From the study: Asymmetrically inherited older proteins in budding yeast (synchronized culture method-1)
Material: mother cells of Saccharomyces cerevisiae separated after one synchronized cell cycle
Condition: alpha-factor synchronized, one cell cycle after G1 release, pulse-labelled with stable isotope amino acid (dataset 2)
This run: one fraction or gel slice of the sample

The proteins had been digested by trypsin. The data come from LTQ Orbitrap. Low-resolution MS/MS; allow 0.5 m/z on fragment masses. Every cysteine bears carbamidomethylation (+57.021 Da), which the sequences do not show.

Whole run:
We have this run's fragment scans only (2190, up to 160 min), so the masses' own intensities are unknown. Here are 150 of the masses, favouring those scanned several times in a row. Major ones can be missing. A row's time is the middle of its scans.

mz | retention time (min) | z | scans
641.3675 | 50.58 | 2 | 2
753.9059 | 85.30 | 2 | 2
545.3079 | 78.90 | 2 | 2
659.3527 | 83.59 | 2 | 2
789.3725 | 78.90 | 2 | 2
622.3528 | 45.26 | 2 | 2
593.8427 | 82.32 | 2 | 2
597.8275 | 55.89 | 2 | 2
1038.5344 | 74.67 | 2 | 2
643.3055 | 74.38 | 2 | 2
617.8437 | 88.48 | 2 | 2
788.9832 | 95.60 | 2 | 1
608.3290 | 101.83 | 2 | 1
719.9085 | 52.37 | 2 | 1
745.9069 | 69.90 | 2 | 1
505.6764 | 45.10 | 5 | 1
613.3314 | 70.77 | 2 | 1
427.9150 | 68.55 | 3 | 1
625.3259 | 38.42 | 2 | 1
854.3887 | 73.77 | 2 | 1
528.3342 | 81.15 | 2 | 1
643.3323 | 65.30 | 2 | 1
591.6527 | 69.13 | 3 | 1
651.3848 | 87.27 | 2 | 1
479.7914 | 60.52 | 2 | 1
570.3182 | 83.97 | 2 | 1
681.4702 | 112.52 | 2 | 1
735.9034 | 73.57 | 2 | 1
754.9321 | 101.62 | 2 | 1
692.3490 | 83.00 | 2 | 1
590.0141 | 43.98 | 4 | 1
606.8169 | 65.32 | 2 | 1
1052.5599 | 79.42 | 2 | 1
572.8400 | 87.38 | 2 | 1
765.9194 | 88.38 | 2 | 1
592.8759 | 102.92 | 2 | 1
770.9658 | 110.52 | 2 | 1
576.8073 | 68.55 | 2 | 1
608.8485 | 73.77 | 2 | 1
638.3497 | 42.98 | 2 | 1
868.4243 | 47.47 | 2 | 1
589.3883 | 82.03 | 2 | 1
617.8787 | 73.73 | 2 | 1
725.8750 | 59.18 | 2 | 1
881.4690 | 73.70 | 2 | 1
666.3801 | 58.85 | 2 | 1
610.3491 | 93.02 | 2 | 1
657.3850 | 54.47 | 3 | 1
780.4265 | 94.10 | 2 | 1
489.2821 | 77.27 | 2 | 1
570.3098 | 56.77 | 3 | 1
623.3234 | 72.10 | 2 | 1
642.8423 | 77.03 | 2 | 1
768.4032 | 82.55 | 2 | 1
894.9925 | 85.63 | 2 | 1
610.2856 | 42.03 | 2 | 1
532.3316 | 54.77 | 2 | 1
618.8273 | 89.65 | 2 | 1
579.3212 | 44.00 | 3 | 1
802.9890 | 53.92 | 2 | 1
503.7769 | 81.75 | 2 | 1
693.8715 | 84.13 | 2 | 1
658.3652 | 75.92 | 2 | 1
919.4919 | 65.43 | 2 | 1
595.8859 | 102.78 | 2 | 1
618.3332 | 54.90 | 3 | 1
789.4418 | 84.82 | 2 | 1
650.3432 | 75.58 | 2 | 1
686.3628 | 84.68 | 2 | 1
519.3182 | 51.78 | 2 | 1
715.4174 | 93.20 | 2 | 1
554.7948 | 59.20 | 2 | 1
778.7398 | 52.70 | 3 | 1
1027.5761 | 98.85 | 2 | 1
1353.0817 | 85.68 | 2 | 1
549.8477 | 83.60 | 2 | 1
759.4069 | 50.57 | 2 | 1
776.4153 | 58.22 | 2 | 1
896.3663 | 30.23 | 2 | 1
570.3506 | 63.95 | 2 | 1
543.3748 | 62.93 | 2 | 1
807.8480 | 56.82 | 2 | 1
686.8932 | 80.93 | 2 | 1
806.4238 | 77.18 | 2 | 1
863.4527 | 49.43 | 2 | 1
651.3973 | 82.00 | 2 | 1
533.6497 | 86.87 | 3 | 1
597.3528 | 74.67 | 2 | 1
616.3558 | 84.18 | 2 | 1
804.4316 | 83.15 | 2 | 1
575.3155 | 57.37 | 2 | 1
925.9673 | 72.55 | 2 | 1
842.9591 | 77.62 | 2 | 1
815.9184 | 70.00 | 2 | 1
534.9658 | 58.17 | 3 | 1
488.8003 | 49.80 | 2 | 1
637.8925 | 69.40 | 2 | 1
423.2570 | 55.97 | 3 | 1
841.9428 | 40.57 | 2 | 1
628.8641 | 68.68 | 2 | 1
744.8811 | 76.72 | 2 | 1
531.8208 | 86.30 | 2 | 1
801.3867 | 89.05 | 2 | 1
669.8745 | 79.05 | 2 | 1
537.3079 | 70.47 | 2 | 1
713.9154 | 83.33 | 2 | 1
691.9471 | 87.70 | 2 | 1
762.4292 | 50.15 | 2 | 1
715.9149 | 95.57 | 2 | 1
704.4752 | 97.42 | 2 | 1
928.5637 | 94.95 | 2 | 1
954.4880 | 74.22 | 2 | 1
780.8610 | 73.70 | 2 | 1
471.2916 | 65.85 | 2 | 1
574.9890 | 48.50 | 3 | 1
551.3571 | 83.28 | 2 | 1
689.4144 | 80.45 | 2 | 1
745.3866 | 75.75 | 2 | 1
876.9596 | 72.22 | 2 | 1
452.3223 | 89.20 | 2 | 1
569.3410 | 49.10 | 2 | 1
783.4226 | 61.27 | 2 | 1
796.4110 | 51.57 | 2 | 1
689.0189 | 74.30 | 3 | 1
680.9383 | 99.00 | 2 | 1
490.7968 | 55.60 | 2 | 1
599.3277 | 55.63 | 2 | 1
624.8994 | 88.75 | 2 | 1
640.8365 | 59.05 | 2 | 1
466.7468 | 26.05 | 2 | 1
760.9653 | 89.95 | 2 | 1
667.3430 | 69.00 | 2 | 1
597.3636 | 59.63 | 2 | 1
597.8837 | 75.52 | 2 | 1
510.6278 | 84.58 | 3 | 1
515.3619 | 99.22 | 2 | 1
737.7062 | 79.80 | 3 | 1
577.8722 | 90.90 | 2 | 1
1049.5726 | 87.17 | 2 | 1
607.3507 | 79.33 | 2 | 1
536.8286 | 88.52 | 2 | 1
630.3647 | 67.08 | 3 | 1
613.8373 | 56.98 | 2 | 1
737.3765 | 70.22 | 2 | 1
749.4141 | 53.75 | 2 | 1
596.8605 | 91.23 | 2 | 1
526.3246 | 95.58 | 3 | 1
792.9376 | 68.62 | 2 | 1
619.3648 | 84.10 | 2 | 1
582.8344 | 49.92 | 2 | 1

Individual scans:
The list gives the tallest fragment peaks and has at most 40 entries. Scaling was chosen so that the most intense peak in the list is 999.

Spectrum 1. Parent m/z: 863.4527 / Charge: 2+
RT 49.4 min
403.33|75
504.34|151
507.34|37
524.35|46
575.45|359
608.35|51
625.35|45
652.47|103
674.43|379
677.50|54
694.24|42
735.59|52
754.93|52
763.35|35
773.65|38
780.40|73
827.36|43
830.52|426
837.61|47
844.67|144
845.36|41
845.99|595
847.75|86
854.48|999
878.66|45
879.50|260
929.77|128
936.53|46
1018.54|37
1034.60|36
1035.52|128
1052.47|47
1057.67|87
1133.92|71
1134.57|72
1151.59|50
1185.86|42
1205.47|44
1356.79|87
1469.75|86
Interpretation: QQLGNQQVGVVATGNGR - 99%
Source protein: Actin-interacting protein 1 (AIP1, P46680)
Ion assignments: prec-H2O²⁺ at 854.48; y9 at 830.52; y7 at 674.43; y6 at 575.45; b8-NH3 at 879.50; y5 at 504.34; y10 at 929.77; b10-NH3 at 1035.52; b6-NH3 at 652.47; y14 at 1356.79; y11 at 1057.67; y15 at 1469.75; y4 at 403.33; b7-NH3 at 780.40; b11-NH3 at 1134.57; y15²⁺ at 735.59; b11 at 1151.59; b5-NH3 at 524.35; b9-NH3 at 936.53; b8-H2O at 878.66; y12 at 1185.86; y8 at 773.65; b10-H2O at 1034.60

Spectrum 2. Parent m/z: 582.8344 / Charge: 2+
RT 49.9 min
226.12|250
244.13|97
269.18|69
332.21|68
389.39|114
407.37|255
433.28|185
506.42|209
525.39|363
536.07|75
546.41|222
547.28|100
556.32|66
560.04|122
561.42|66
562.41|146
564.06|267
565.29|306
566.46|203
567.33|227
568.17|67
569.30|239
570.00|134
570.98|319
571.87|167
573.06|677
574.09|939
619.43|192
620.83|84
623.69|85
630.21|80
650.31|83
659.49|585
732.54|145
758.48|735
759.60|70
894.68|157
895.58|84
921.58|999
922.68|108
Interpretation: DKYVLITGAGK - 99%
Source protein: Fatty acid synthase subunit alpha (FAS2, P19097)
Ion assignments: y9 at 921.58; prec-H2O²⁺ at 574.09; y8 at 758.48; y7 at 659.49; y10²⁺ at 525.39; b3 at 407.37; b2-H2O at 226.12; y6 at 546.41; b4 at 506.42; b5 at 619.43; y5 at 433.28; b6 at 732.54; b3-H2O at 389.39; y9 13C at 922.68; y6 13C at 547.28; b2 at 244.13; y8 13C at 759.60; y4 at 332.21

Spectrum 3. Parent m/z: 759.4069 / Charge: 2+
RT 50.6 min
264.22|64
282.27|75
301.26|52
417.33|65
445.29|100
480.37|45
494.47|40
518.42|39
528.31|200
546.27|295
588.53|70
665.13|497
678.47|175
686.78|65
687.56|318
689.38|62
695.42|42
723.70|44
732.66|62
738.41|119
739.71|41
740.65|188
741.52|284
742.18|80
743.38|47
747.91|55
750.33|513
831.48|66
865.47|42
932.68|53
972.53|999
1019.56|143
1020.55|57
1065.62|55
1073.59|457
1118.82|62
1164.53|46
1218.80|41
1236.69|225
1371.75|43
Interpretation: SGHYTPIPAGSSPLK[Label:13C(6)] - 90%
Source protein: H/ACA ribonucleoprotein complex subunit CBF5 (CBF5, P33322)
Ion assignments: y10 at 972.53; prec-H2O²⁺ at 750.33; y7 at 665.13; y11 at 1073.59; y13²⁺ at 687.56; b5 at 546.27; y12 at 1236.69; b5-H2O at 528.31; y13-H2O²⁺ at 678.47; b7-H2O at 738.41; b4 at 445.29; b3 at 282.27; a4 at 417.33; b3-H2O at 264.22; y12-H2O at 1218.80; a5 at 518.42

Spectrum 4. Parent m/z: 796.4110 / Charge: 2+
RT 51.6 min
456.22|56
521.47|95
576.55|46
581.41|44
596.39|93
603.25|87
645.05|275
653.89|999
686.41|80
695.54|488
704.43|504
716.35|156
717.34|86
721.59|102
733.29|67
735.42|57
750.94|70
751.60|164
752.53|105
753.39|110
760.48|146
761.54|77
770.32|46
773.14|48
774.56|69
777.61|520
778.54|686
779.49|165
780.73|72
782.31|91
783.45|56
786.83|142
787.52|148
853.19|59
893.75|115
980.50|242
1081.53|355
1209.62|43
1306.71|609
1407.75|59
Interpretation: SPTPQTSTASLSSVTK - 99%
Source protein: Polyphosphatidylinositol phosphatase INP53 (INP53, Q12271)
Ion assignments: y13²⁺ at 653.89; y13 at 1306.71; y14²⁺ at 704.43; y14-H2O²⁺ at 695.54; y11 at 1081.53; y13-H2O²⁺ at 645.05; y10 at 980.50; prec-H2O²⁺ at 787.52; y9 at 893.75; y15²⁺ at 753.39; y7 at 721.59; y5 at 521.47; y12-H2O²⁺ at 596.39; b8-H2O at 782.31; y8-H2O at 774.56; y14 at 1407.75; y12 at 1209.62

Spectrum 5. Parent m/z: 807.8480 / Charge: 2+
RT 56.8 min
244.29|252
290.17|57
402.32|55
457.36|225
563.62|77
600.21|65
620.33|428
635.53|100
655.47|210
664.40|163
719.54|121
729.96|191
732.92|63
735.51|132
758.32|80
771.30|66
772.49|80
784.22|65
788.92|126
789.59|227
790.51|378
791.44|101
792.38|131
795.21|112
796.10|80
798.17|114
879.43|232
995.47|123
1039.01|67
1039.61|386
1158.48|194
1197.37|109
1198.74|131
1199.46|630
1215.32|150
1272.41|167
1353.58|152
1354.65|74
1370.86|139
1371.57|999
Interpretation: VGMQCCCVYGGVPK - 99%
Source protein: ATP-dependent RNA helicase DBP3 (DBP3, P20447)
Ion assignments: b12 at 1371.57; y10 at 1199.46; y6 at 620.33; y9 at 1039.61; y2 at 244.29; y8 at 879.43; y5 at 457.36; b9 at 1158.48; y12²⁺ at 729.96; b11 at 1272.41; y11²⁺ at 664.40; b12-H2O at 1353.58; b10 at 1215.32; b8 at 995.47; y7 at 719.54; b10-H2O at 1197.37; y13²⁺ at 758.32; y10²⁺ at 600.21

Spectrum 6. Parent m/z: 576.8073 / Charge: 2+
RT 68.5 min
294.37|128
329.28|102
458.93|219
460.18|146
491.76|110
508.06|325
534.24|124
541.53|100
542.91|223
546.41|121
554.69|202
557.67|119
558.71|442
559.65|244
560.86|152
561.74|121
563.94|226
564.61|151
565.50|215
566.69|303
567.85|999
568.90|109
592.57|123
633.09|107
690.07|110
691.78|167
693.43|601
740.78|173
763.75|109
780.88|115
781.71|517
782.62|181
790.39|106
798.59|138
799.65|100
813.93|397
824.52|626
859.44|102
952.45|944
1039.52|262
Interpretation: ISGAMTNAIFK - 99%
Source protein: Choline kinase (CKI1, P20485)
Ion assignments: prec-H2O²⁺ at 567.85; y9 at 952.45; y7 at 824.52; y6 at 693.43; y10 at 1039.52; b9 at 859.44; b4 at 329.28

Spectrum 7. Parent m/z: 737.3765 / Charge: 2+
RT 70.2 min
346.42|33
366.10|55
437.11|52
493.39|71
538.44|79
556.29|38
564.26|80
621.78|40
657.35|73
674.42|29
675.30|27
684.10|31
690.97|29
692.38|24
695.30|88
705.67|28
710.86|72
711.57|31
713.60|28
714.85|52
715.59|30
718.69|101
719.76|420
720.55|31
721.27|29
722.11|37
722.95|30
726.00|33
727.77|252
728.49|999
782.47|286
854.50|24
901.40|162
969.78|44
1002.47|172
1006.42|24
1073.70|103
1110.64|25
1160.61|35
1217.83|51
Interpretation: QGAGSATLSMAFAGAK[Label:13C(6)] - 70%
Source protein: Malate dehydrogenase, peroxisomal (MDH3, P32419), if the peptide is right
Ion assignments: prec-H2O²⁺ at 728.49; y10 at 1002.47; y9 at 901.40; y11 at 1073.70; y13 at 1217.83; b7-NH3 at 556.29; y12 at 1160.61

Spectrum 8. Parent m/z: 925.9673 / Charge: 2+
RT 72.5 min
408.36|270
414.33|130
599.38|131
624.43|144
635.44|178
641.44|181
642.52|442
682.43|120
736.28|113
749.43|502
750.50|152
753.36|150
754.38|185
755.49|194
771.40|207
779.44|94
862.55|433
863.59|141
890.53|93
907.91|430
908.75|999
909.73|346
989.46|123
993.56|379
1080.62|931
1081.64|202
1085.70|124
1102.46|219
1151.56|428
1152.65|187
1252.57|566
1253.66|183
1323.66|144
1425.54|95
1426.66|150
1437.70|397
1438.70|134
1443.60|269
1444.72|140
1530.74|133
Interpretation: VTNVNATASMLNNISSSK - 99%
Source protein: SAGA complex/transcription factor TFIID complex subunit TAF12 (TAF12, Q03761)
Ion assignments: y10 at 1080.62; y12 at 1252.57; y7 at 749.43; y8 at 862.55; y11 at 1151.56; y14 at 1437.70; y9 at 993.56; y4 at 408.36; b14 at 1443.60; b11 at 1102.46; b8 at 771.40; y10 13C at 1081.64; y11 13C at 1152.65; b8-NH3 at 754.38; y12 13C at 1253.66; y6 at 635.44; y7 13C at 750.50; b8-H2O at 753.36; b14-NH3 at 1426.66; y13 at 1323.66; y8 13C at 863.59; b14 13C at 1444.72; y14 13C at 1438.70; b15 at 1530.74; b6 at 599.38; b4 at 414.33; b11-NH3 at 1085.70; b10 at 989.46; b7-H2O at 682.43

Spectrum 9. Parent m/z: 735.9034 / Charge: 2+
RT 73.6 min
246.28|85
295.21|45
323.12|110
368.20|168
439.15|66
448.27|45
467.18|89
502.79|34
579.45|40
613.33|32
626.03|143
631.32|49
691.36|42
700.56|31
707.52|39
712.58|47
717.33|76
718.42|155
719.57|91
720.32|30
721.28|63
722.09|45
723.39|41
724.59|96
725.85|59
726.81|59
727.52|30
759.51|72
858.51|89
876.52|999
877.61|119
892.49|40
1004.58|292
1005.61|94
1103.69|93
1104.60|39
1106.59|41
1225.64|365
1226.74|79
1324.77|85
Interpretation: GYFVKPTVFADVK - 99%
Source protein: Aldehyde dehydrogenase 5, mitochondrial (ALD5, P40047)
Ion assignments: y8 at 876.52; b11 at 1225.64; y9 at 1004.58; b3 at 368.20; y11²⁺ at 626.03; y8 13C at 877.61; y9 13C at 1005.61; y10 at 1103.69; b4 at 467.18; y8-H2O at 858.51; b12 at 1324.77; y2 at 246.28; b11 13C at 1226.74; y5 at 579.45; b8 at 892.49; y12²⁺ at 707.52; y10 13C at 1104.60; y9²⁺ at 502.79; b11²⁺ at 613.33

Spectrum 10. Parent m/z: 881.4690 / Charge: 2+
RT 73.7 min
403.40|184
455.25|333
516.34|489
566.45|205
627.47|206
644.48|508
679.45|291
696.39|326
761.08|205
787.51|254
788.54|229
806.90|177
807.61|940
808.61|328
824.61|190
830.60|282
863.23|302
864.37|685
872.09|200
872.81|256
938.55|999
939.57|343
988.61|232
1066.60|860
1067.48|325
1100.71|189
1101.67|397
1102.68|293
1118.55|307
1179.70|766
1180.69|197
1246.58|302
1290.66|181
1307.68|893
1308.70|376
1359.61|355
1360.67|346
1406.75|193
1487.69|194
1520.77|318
Interpretation: LQNVQLQMYQLQQK - 99%
Source protein: Serine/threonine-protein kinase AKL1 (AKL1, P38080)
Ion assignments: y7 at 938.55; y6 at 807.61; y10 at 1307.68; y8 at 1066.60; y9 at 1179.70; y5 at 644.48; y4 at 516.34; y10 13C at 1308.70; b11 at 1359.61; b11 13C at 1360.67; y7 13C at 939.57; b4 at 455.25; y6 13C at 808.61; b6 at 696.39; y8 13C at 1067.48; y12 at 1520.77; b9 at 1118.55; b10 at 1246.58; b6-NH3 at 679.45; y12²⁺ at 761.08; y9 13C at 1180.69; b12 at 1487.69; y11 at 1406.75; b7 at 824.61; y3 at 403.40; y10-NH3 at 1290.66

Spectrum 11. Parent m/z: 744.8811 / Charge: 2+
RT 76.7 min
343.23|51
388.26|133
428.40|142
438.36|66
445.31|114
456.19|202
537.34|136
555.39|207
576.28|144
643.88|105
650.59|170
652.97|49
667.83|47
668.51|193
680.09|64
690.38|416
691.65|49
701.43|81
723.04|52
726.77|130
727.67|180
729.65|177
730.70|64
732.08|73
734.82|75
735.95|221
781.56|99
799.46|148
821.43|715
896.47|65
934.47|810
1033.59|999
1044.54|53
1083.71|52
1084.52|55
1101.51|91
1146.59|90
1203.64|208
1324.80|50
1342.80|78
Interpretation: SPTGIVLMNMGGPSK - 99%
Source protein: Ferrochelatase, mitochondrial (HEM15, P16622)
Ion assignments: y10 at 1033.59; y9 at 934.47; y8 at 821.43; y7 at 690.38; prec-H2O²⁺ at 735.95; y12 at 1203.64; b6 at 555.39; b5 at 456.19; b7 at 668.51; b8 at 799.46; y6 at 576.28; b6-H2O at 537.34; y4 at 388.26; y5 at 445.31; y13-H2O²⁺ at 643.88; b8-H2O at 781.56; b11 at 1101.51; y11 at 1146.59; y14²⁺ at 701.43; b14 at 1342.80; b5-H2O at 438.36; b9-NH3 at 896.47; b11-NH3 at 1084.52; b10 at 1044.54; b11-H2O at 1083.71; b4 at 343.23; b14-H2O at 1324.80; y13²⁺ at 652.97

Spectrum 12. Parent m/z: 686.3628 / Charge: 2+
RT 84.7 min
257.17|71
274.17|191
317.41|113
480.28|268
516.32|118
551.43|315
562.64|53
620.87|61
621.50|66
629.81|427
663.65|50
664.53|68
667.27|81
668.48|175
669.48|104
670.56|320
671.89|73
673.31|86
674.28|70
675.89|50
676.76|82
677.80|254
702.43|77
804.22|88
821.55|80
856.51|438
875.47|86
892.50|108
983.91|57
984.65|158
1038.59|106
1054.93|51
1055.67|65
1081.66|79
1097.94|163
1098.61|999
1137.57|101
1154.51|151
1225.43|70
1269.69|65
Interpretation: ICNQWLAYVAK[Label:13C(6)] - 99%
Source protein: Pescadillo homolog (NOP7, P53261)
Ion assignments: y9 at 1098.61; y7 at 856.51; y10²⁺ at 629.81; y6 at 670.56; b2 at 274.17; y8 at 984.65; b4 at 516.32; y9-NH3 at 1081.66; b5 at 702.43; b2-NH3 at 257.17

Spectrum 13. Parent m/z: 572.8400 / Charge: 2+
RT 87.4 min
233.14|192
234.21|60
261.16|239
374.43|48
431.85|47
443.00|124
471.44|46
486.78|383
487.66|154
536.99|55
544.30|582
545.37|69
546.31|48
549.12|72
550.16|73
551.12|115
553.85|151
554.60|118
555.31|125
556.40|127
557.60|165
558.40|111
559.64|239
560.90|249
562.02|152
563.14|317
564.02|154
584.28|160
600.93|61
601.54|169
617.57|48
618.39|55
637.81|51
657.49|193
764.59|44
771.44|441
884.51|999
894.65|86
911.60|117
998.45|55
Interpretation: FILNLPNVSK - 99%
Source protein: Non-SCF-type F-box protein ROY1 (ROY1, Q04847)
Ion assignments: y8 at 884.51; y5 at 544.30; y7 at 771.44; b2 at 261.16; y6 at 657.49; a2 at 233.14; b5-NH3 at 584.28; y8²⁺ at 443.00; b8 at 911.60; y5 13C at 545.37; b9 at 998.45; b3 at 374.43; b4-NH3 at 471.44

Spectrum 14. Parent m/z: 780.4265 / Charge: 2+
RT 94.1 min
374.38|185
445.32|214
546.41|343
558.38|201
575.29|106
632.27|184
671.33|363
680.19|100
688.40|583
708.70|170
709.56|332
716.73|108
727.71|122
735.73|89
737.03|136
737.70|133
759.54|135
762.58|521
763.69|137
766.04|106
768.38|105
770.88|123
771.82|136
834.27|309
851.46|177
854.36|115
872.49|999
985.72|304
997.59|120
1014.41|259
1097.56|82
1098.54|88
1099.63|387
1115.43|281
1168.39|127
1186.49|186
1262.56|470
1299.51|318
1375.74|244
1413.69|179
Interpretation: AILYNIYYTALNK - 99%
Source protein: Eukaryotic translation initiation factor 3 subunit C (NIP1, P32497)
Ion assignments: y7 at 872.49; b6 or y11²⁺ at 688.40; y10 at 1262.56; y9 at 1099.63; b6-NH3 at 671.33; y5 at 546.41; y6 at 709.56; b11 at 1299.51; y8 at 985.72; b9 at 1115.43; b8 at 1014.41; y11 at 1375.74; y4 at 445.32; b5-NH3 at 558.38; b10 at 1186.49; y3 at 374.38; b12 at 1413.69; b7 at 851.46; b8-NH3 at 997.59; y7-H2O at 854.36; b5 at 575.29; b9-NH3 at 1098.54; b9-H2O at 1097.56

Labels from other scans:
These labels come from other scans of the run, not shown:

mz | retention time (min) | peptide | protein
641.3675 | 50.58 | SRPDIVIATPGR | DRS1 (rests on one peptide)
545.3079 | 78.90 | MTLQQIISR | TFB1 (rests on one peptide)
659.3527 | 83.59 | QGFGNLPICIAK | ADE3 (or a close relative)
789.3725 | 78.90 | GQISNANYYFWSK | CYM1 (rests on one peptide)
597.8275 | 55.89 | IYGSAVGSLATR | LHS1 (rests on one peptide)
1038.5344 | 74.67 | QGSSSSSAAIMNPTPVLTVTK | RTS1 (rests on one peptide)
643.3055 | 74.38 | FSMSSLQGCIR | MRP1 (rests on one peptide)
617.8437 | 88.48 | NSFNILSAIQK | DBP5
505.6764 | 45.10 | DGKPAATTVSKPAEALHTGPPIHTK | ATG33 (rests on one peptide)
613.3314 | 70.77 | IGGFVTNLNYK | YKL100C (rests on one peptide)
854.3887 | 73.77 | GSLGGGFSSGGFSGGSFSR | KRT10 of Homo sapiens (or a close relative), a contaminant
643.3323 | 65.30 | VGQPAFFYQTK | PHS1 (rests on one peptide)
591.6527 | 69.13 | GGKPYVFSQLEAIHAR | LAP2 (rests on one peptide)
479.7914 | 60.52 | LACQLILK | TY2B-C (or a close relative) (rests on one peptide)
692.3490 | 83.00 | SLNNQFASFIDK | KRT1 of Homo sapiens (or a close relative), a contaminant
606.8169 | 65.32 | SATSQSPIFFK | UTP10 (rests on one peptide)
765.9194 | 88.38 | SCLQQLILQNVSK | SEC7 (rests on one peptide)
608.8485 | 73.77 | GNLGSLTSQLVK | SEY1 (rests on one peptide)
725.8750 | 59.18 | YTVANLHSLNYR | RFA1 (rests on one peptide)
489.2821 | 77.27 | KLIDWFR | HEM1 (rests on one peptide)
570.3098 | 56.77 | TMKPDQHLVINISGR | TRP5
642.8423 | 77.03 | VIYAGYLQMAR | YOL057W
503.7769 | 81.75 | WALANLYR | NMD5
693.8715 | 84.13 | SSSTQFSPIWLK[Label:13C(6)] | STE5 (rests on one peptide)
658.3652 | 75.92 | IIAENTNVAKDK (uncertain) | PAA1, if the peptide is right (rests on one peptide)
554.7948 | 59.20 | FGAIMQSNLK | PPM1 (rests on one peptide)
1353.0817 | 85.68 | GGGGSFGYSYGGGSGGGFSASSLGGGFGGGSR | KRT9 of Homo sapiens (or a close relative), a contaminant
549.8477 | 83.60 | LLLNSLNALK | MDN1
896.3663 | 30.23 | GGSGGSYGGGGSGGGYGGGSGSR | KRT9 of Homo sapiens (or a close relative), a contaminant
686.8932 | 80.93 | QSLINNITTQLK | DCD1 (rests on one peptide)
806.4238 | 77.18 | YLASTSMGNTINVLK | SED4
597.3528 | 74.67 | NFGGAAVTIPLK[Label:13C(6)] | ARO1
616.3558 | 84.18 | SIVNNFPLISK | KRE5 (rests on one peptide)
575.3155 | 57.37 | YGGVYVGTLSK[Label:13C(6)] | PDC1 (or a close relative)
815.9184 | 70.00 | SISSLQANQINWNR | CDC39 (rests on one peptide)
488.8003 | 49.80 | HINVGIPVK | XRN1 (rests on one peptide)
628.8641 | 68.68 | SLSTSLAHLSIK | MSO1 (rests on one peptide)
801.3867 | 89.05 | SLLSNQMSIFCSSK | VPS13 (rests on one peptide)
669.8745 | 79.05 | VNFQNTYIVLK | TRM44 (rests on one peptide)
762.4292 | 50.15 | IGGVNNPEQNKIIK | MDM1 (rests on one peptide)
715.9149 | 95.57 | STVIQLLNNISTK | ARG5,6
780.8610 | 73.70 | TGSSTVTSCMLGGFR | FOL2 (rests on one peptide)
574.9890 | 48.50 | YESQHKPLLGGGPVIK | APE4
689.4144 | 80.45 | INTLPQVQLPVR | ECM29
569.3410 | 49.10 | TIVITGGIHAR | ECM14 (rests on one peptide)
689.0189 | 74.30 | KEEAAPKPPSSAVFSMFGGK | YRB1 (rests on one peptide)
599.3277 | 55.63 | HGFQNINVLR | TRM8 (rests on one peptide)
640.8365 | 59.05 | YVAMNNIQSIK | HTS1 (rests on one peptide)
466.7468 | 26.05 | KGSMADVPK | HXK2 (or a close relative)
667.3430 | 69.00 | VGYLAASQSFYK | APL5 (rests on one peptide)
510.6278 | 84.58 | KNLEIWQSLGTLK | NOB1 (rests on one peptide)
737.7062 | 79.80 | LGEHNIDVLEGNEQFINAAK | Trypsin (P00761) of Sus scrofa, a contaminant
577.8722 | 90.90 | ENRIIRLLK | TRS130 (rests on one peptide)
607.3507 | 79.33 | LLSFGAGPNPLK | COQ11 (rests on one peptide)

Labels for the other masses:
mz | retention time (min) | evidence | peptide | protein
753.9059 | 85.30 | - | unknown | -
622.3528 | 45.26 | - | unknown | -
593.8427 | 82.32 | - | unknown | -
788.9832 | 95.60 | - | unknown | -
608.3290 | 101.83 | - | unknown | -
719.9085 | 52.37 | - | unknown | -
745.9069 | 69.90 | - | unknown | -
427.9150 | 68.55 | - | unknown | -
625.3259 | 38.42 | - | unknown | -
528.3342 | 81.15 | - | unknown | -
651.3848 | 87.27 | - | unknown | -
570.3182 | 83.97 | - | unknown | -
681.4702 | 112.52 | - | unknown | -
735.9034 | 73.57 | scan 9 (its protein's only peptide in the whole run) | GYFVKPTVFADVK | ALD5 (rests on one peptide)
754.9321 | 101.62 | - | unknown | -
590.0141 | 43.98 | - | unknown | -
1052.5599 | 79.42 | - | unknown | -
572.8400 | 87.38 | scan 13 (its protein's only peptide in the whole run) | FILNLPNVSK | ROY1 (rests on one peptide)
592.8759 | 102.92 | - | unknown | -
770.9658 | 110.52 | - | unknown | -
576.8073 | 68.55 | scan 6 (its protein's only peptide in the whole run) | ISGAMTNAIFK | CKI1 (rests on one peptide)
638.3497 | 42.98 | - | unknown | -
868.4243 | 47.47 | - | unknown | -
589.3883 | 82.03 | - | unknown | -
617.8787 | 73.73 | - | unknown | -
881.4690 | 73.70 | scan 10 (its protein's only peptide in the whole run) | LQNVQLQMYQLQQK | AKL1 (rests on one peptide)
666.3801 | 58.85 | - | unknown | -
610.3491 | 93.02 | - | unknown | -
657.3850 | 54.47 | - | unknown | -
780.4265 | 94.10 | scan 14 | AILYNIYYTALNK | NIP1
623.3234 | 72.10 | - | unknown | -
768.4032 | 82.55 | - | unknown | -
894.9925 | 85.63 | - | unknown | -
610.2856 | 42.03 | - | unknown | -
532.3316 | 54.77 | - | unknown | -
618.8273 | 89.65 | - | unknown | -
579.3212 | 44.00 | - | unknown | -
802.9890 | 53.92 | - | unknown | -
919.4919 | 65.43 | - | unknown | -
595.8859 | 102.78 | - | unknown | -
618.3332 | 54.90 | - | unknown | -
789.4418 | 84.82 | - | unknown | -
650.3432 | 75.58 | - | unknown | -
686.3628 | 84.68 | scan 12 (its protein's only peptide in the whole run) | ICNQWLAYVAK[Label:13C(6)] | NOP7 (rests on one peptide)
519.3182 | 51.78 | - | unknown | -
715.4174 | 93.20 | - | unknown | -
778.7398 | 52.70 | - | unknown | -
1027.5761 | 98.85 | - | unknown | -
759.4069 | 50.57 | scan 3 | SGHYTPIPAGSSPLK[Label:13C(6)] | CBF5
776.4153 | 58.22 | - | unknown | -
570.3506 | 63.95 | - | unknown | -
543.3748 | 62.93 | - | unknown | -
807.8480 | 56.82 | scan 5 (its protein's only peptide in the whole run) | VGMQCCCVYGGVPK | DBP3 (rests on one peptide)
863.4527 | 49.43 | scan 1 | QQLGNQQVGVVATGNGR | AIP1
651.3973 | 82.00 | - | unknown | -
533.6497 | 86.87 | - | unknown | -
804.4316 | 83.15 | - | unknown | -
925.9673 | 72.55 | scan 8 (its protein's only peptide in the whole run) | VTNVNATASMLNNISSSK | TAF12 (rests on one peptide)
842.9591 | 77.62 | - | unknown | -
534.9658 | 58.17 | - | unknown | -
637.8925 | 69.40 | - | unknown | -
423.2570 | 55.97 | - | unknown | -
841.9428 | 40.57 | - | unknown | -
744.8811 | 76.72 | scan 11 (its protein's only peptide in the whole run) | SPTGIVLMNMGGPSK | HEM15 (rests on one peptide)
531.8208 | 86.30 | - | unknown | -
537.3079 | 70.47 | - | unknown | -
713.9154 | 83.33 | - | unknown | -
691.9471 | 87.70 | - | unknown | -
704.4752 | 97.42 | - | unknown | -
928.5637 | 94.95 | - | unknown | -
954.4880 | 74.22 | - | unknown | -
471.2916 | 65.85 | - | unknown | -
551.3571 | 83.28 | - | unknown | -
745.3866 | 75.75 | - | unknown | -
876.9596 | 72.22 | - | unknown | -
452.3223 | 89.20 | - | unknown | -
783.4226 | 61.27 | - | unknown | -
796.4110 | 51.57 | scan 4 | SPTPQTSTASLSSVTK | INP53
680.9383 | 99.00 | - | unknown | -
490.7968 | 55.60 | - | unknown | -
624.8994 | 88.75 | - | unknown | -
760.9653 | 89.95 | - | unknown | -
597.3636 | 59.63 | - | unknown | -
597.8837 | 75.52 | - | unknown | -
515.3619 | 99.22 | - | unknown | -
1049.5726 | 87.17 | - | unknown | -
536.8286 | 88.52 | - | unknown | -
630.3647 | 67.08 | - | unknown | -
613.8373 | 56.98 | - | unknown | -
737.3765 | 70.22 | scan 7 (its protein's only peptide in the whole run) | QGAGSATLSMAFAGAK[Label:13C(6)] (uncertain) | MDH3, if the peptide is right (rests on one peptide)
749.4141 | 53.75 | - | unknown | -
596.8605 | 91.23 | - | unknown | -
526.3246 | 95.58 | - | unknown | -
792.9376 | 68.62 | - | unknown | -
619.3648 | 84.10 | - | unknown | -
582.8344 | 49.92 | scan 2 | DKYVLITGAGK | FAS2

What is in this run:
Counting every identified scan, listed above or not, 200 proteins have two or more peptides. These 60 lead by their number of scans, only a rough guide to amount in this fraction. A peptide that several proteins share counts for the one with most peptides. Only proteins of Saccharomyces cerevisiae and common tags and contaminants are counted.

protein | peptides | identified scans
Glyceraldehyde-3-phosphate dehydrogenase 3 (TDH3, P00359) (or a close relative) | 2 | 47
Fructose-bisphosphate aldolase (FBA1, P14540) | 4 | 46
Triosephosphate isomerase (TPI1, P00942) | 2 | 35
Alcohol dehydrogenase 1 (ADH1, P00330) | 2 | 32
Large ribosomal subunit protein eL43A (RPL43A, P0CX25) | 2 | 23
Acetyl-CoA carboxylase (ACC1, Q00955) | 9 | 12
Large ribosomal subunit protein uL11A (RPL12A, P0CX53) | 4 | 12
Pentafunctional AROM polypeptide (ARO1, P08566) | 7 | 8
Keratin, type II cytoskeletal 1 (KRT1, P04264, Homo sapiens), a common contaminant | 7 | 8
Fatty acid synthase subunit beta (FAS1, P07149) | 5 | 8
Fatty acid synthase subunit alpha (FAS2, P19097) | 7 | 7
Pyruvate kinase 1 (CDC19, P00549) | 3 | 7
Import motor subunit, mitochondrial (SSC1, P0CS90) | 3 | 7
Enolase 2 (ENO2, P00925) | 2 | 7
eIF-2-alpha kinase activator GCN1 (GCN1, P33892) | 6 | 6
Pyruvate decarboxylase isozyme 1 (PDC1, P06169) | 4 | 6
Large ribosomal subunit protein uL4A (RPL4A, P10664) | 3 | 6
Transposon Ty1-DR6 Gag-Pol polyprotein (TY1B-DR6, P0C2I3) (or a close relative) | 5 | 5
Nucleoporin NSP1 (NSP1, P14907) | 5 | 5
Cell division control protein 48 (CDC48, P25694) | 5 | 5
Protein SCP160 (SCP160, P06105) | 5 | 5
Large ribosomal subunit protein eL8A (RPL8A, P17076) | 4 | 5
ATP-dependent RNA helicase SUB2 (SUB2, Q07478) | 4 | 5
C-1-tetrahydrofolate synthase, cytoplasmic (ADE3, P07245) | 4 | 5
DNA-directed RNA polymerase I subunit RPA135 (RPA135, P22138) | 4 | 5
Isoleucine--tRNA ligase, cytoplasmic (ILS1, P09436) | 4 | 5
Magnesium-activated aldehyde dehydrogenase, cytosolic (ALD6, P54115) | 4 | 5
Acetyl-CoA acetyltransferase (ERG10, P41338) | 3 | 5
Non-selective voltage-gated ion channel 1 (POR1, P04840) | 3 | 5
Small ribosomal subunit protein uS15 (RPS13, P05756) | 3 | 5
Small ribosomal subunit protein uS13A (RPS18A, P0CX55) | 3 | 5
Small ribosomal subunit protein uS2B (RPS0B, P46654) (or a close relative) | 2 | 5
Uncharacterized protein YNL208W (YNL208W, P40159) | 2 | 5
Large ribosomal subunit protein uL3 (RPL3, P14126) | 2 | 5
Midasin (MDN1, Q12019) | 4 | 4
Protein transport protein SEC23 (SEC23, P15303) | 4 | 4
Putative proline--tRNA ligase YHR020W (YHR020W, P38708) | 4 | 4
Hexokinase-2 (HXK2, P04807) | 4 | 4
5-methyltetrahydropteroyltriglutamate--homocysteine methyltransferase (MET6, P05694) | 4 | 4
Polyadenylate-binding protein, cytoplasmic and nuclear (PAB1, P04147) | 4 | 4
Cystathionine beta-synthase (CYS4, P32582) | 3 | 4
Oxysterol-binding protein homolog 4 (KES1, P35844) | 3 | 4
Elongation factor 3A (YEF3, P16521) | 3 | 4
Transcriptional modulator WTM1 (WTM1, Q12363) | 3 | 4
EH domain-containing and endocytosis protein 1 (EDE1, P34216) | 3 | 4
Large ribosomal subunit protein uL24B (RPL26B, P53221) | 3 | 4
Tryptophan synthase (TRP5, P00931) | 3 | 4
Adenosylhomocysteinase (SAH1, P39954) | 3 | 4
Small ribosomal subunit protein eS4B (RPS4B, P0CX36) | 3 | 4
Phosphoserine aminotransferase (SER1, P33330) | 3 | 4
Glutamine--fructose-6-phosphate aminotransferase [isomerizing] (GFA1, P14742) | 3 | 4
Low specificity L-threonine aldolase (GLY1, P37303) | 3 | 4
Glycerol-1-phosphate phosphohydrolase 1 (GPP1, P41277) | 3 | 4
ATP-dependent RNA helicase DHH1 (DHH1, P39517) | 2 | 4
Coatomer subunit alpha (COP1, P53622) | 2 | 4
Asparagine synthetase [glutamine-hydrolyzing] 2 (ASN2, P49090) | 2 | 4
Glycine--tRNA ligase 1, mitochondrial (GRS1, P38088) | 2 | 4
ATP-dependent RNA helicase DBP5 (DBP5, P20449) | 2 | 4
Phosphoglycerate mutase 1 (GPM1, P00950) | 2 | 4
H/ACA ribonucleoprotein complex subunit CBF5 (CBF5, P33322) | 2 | 4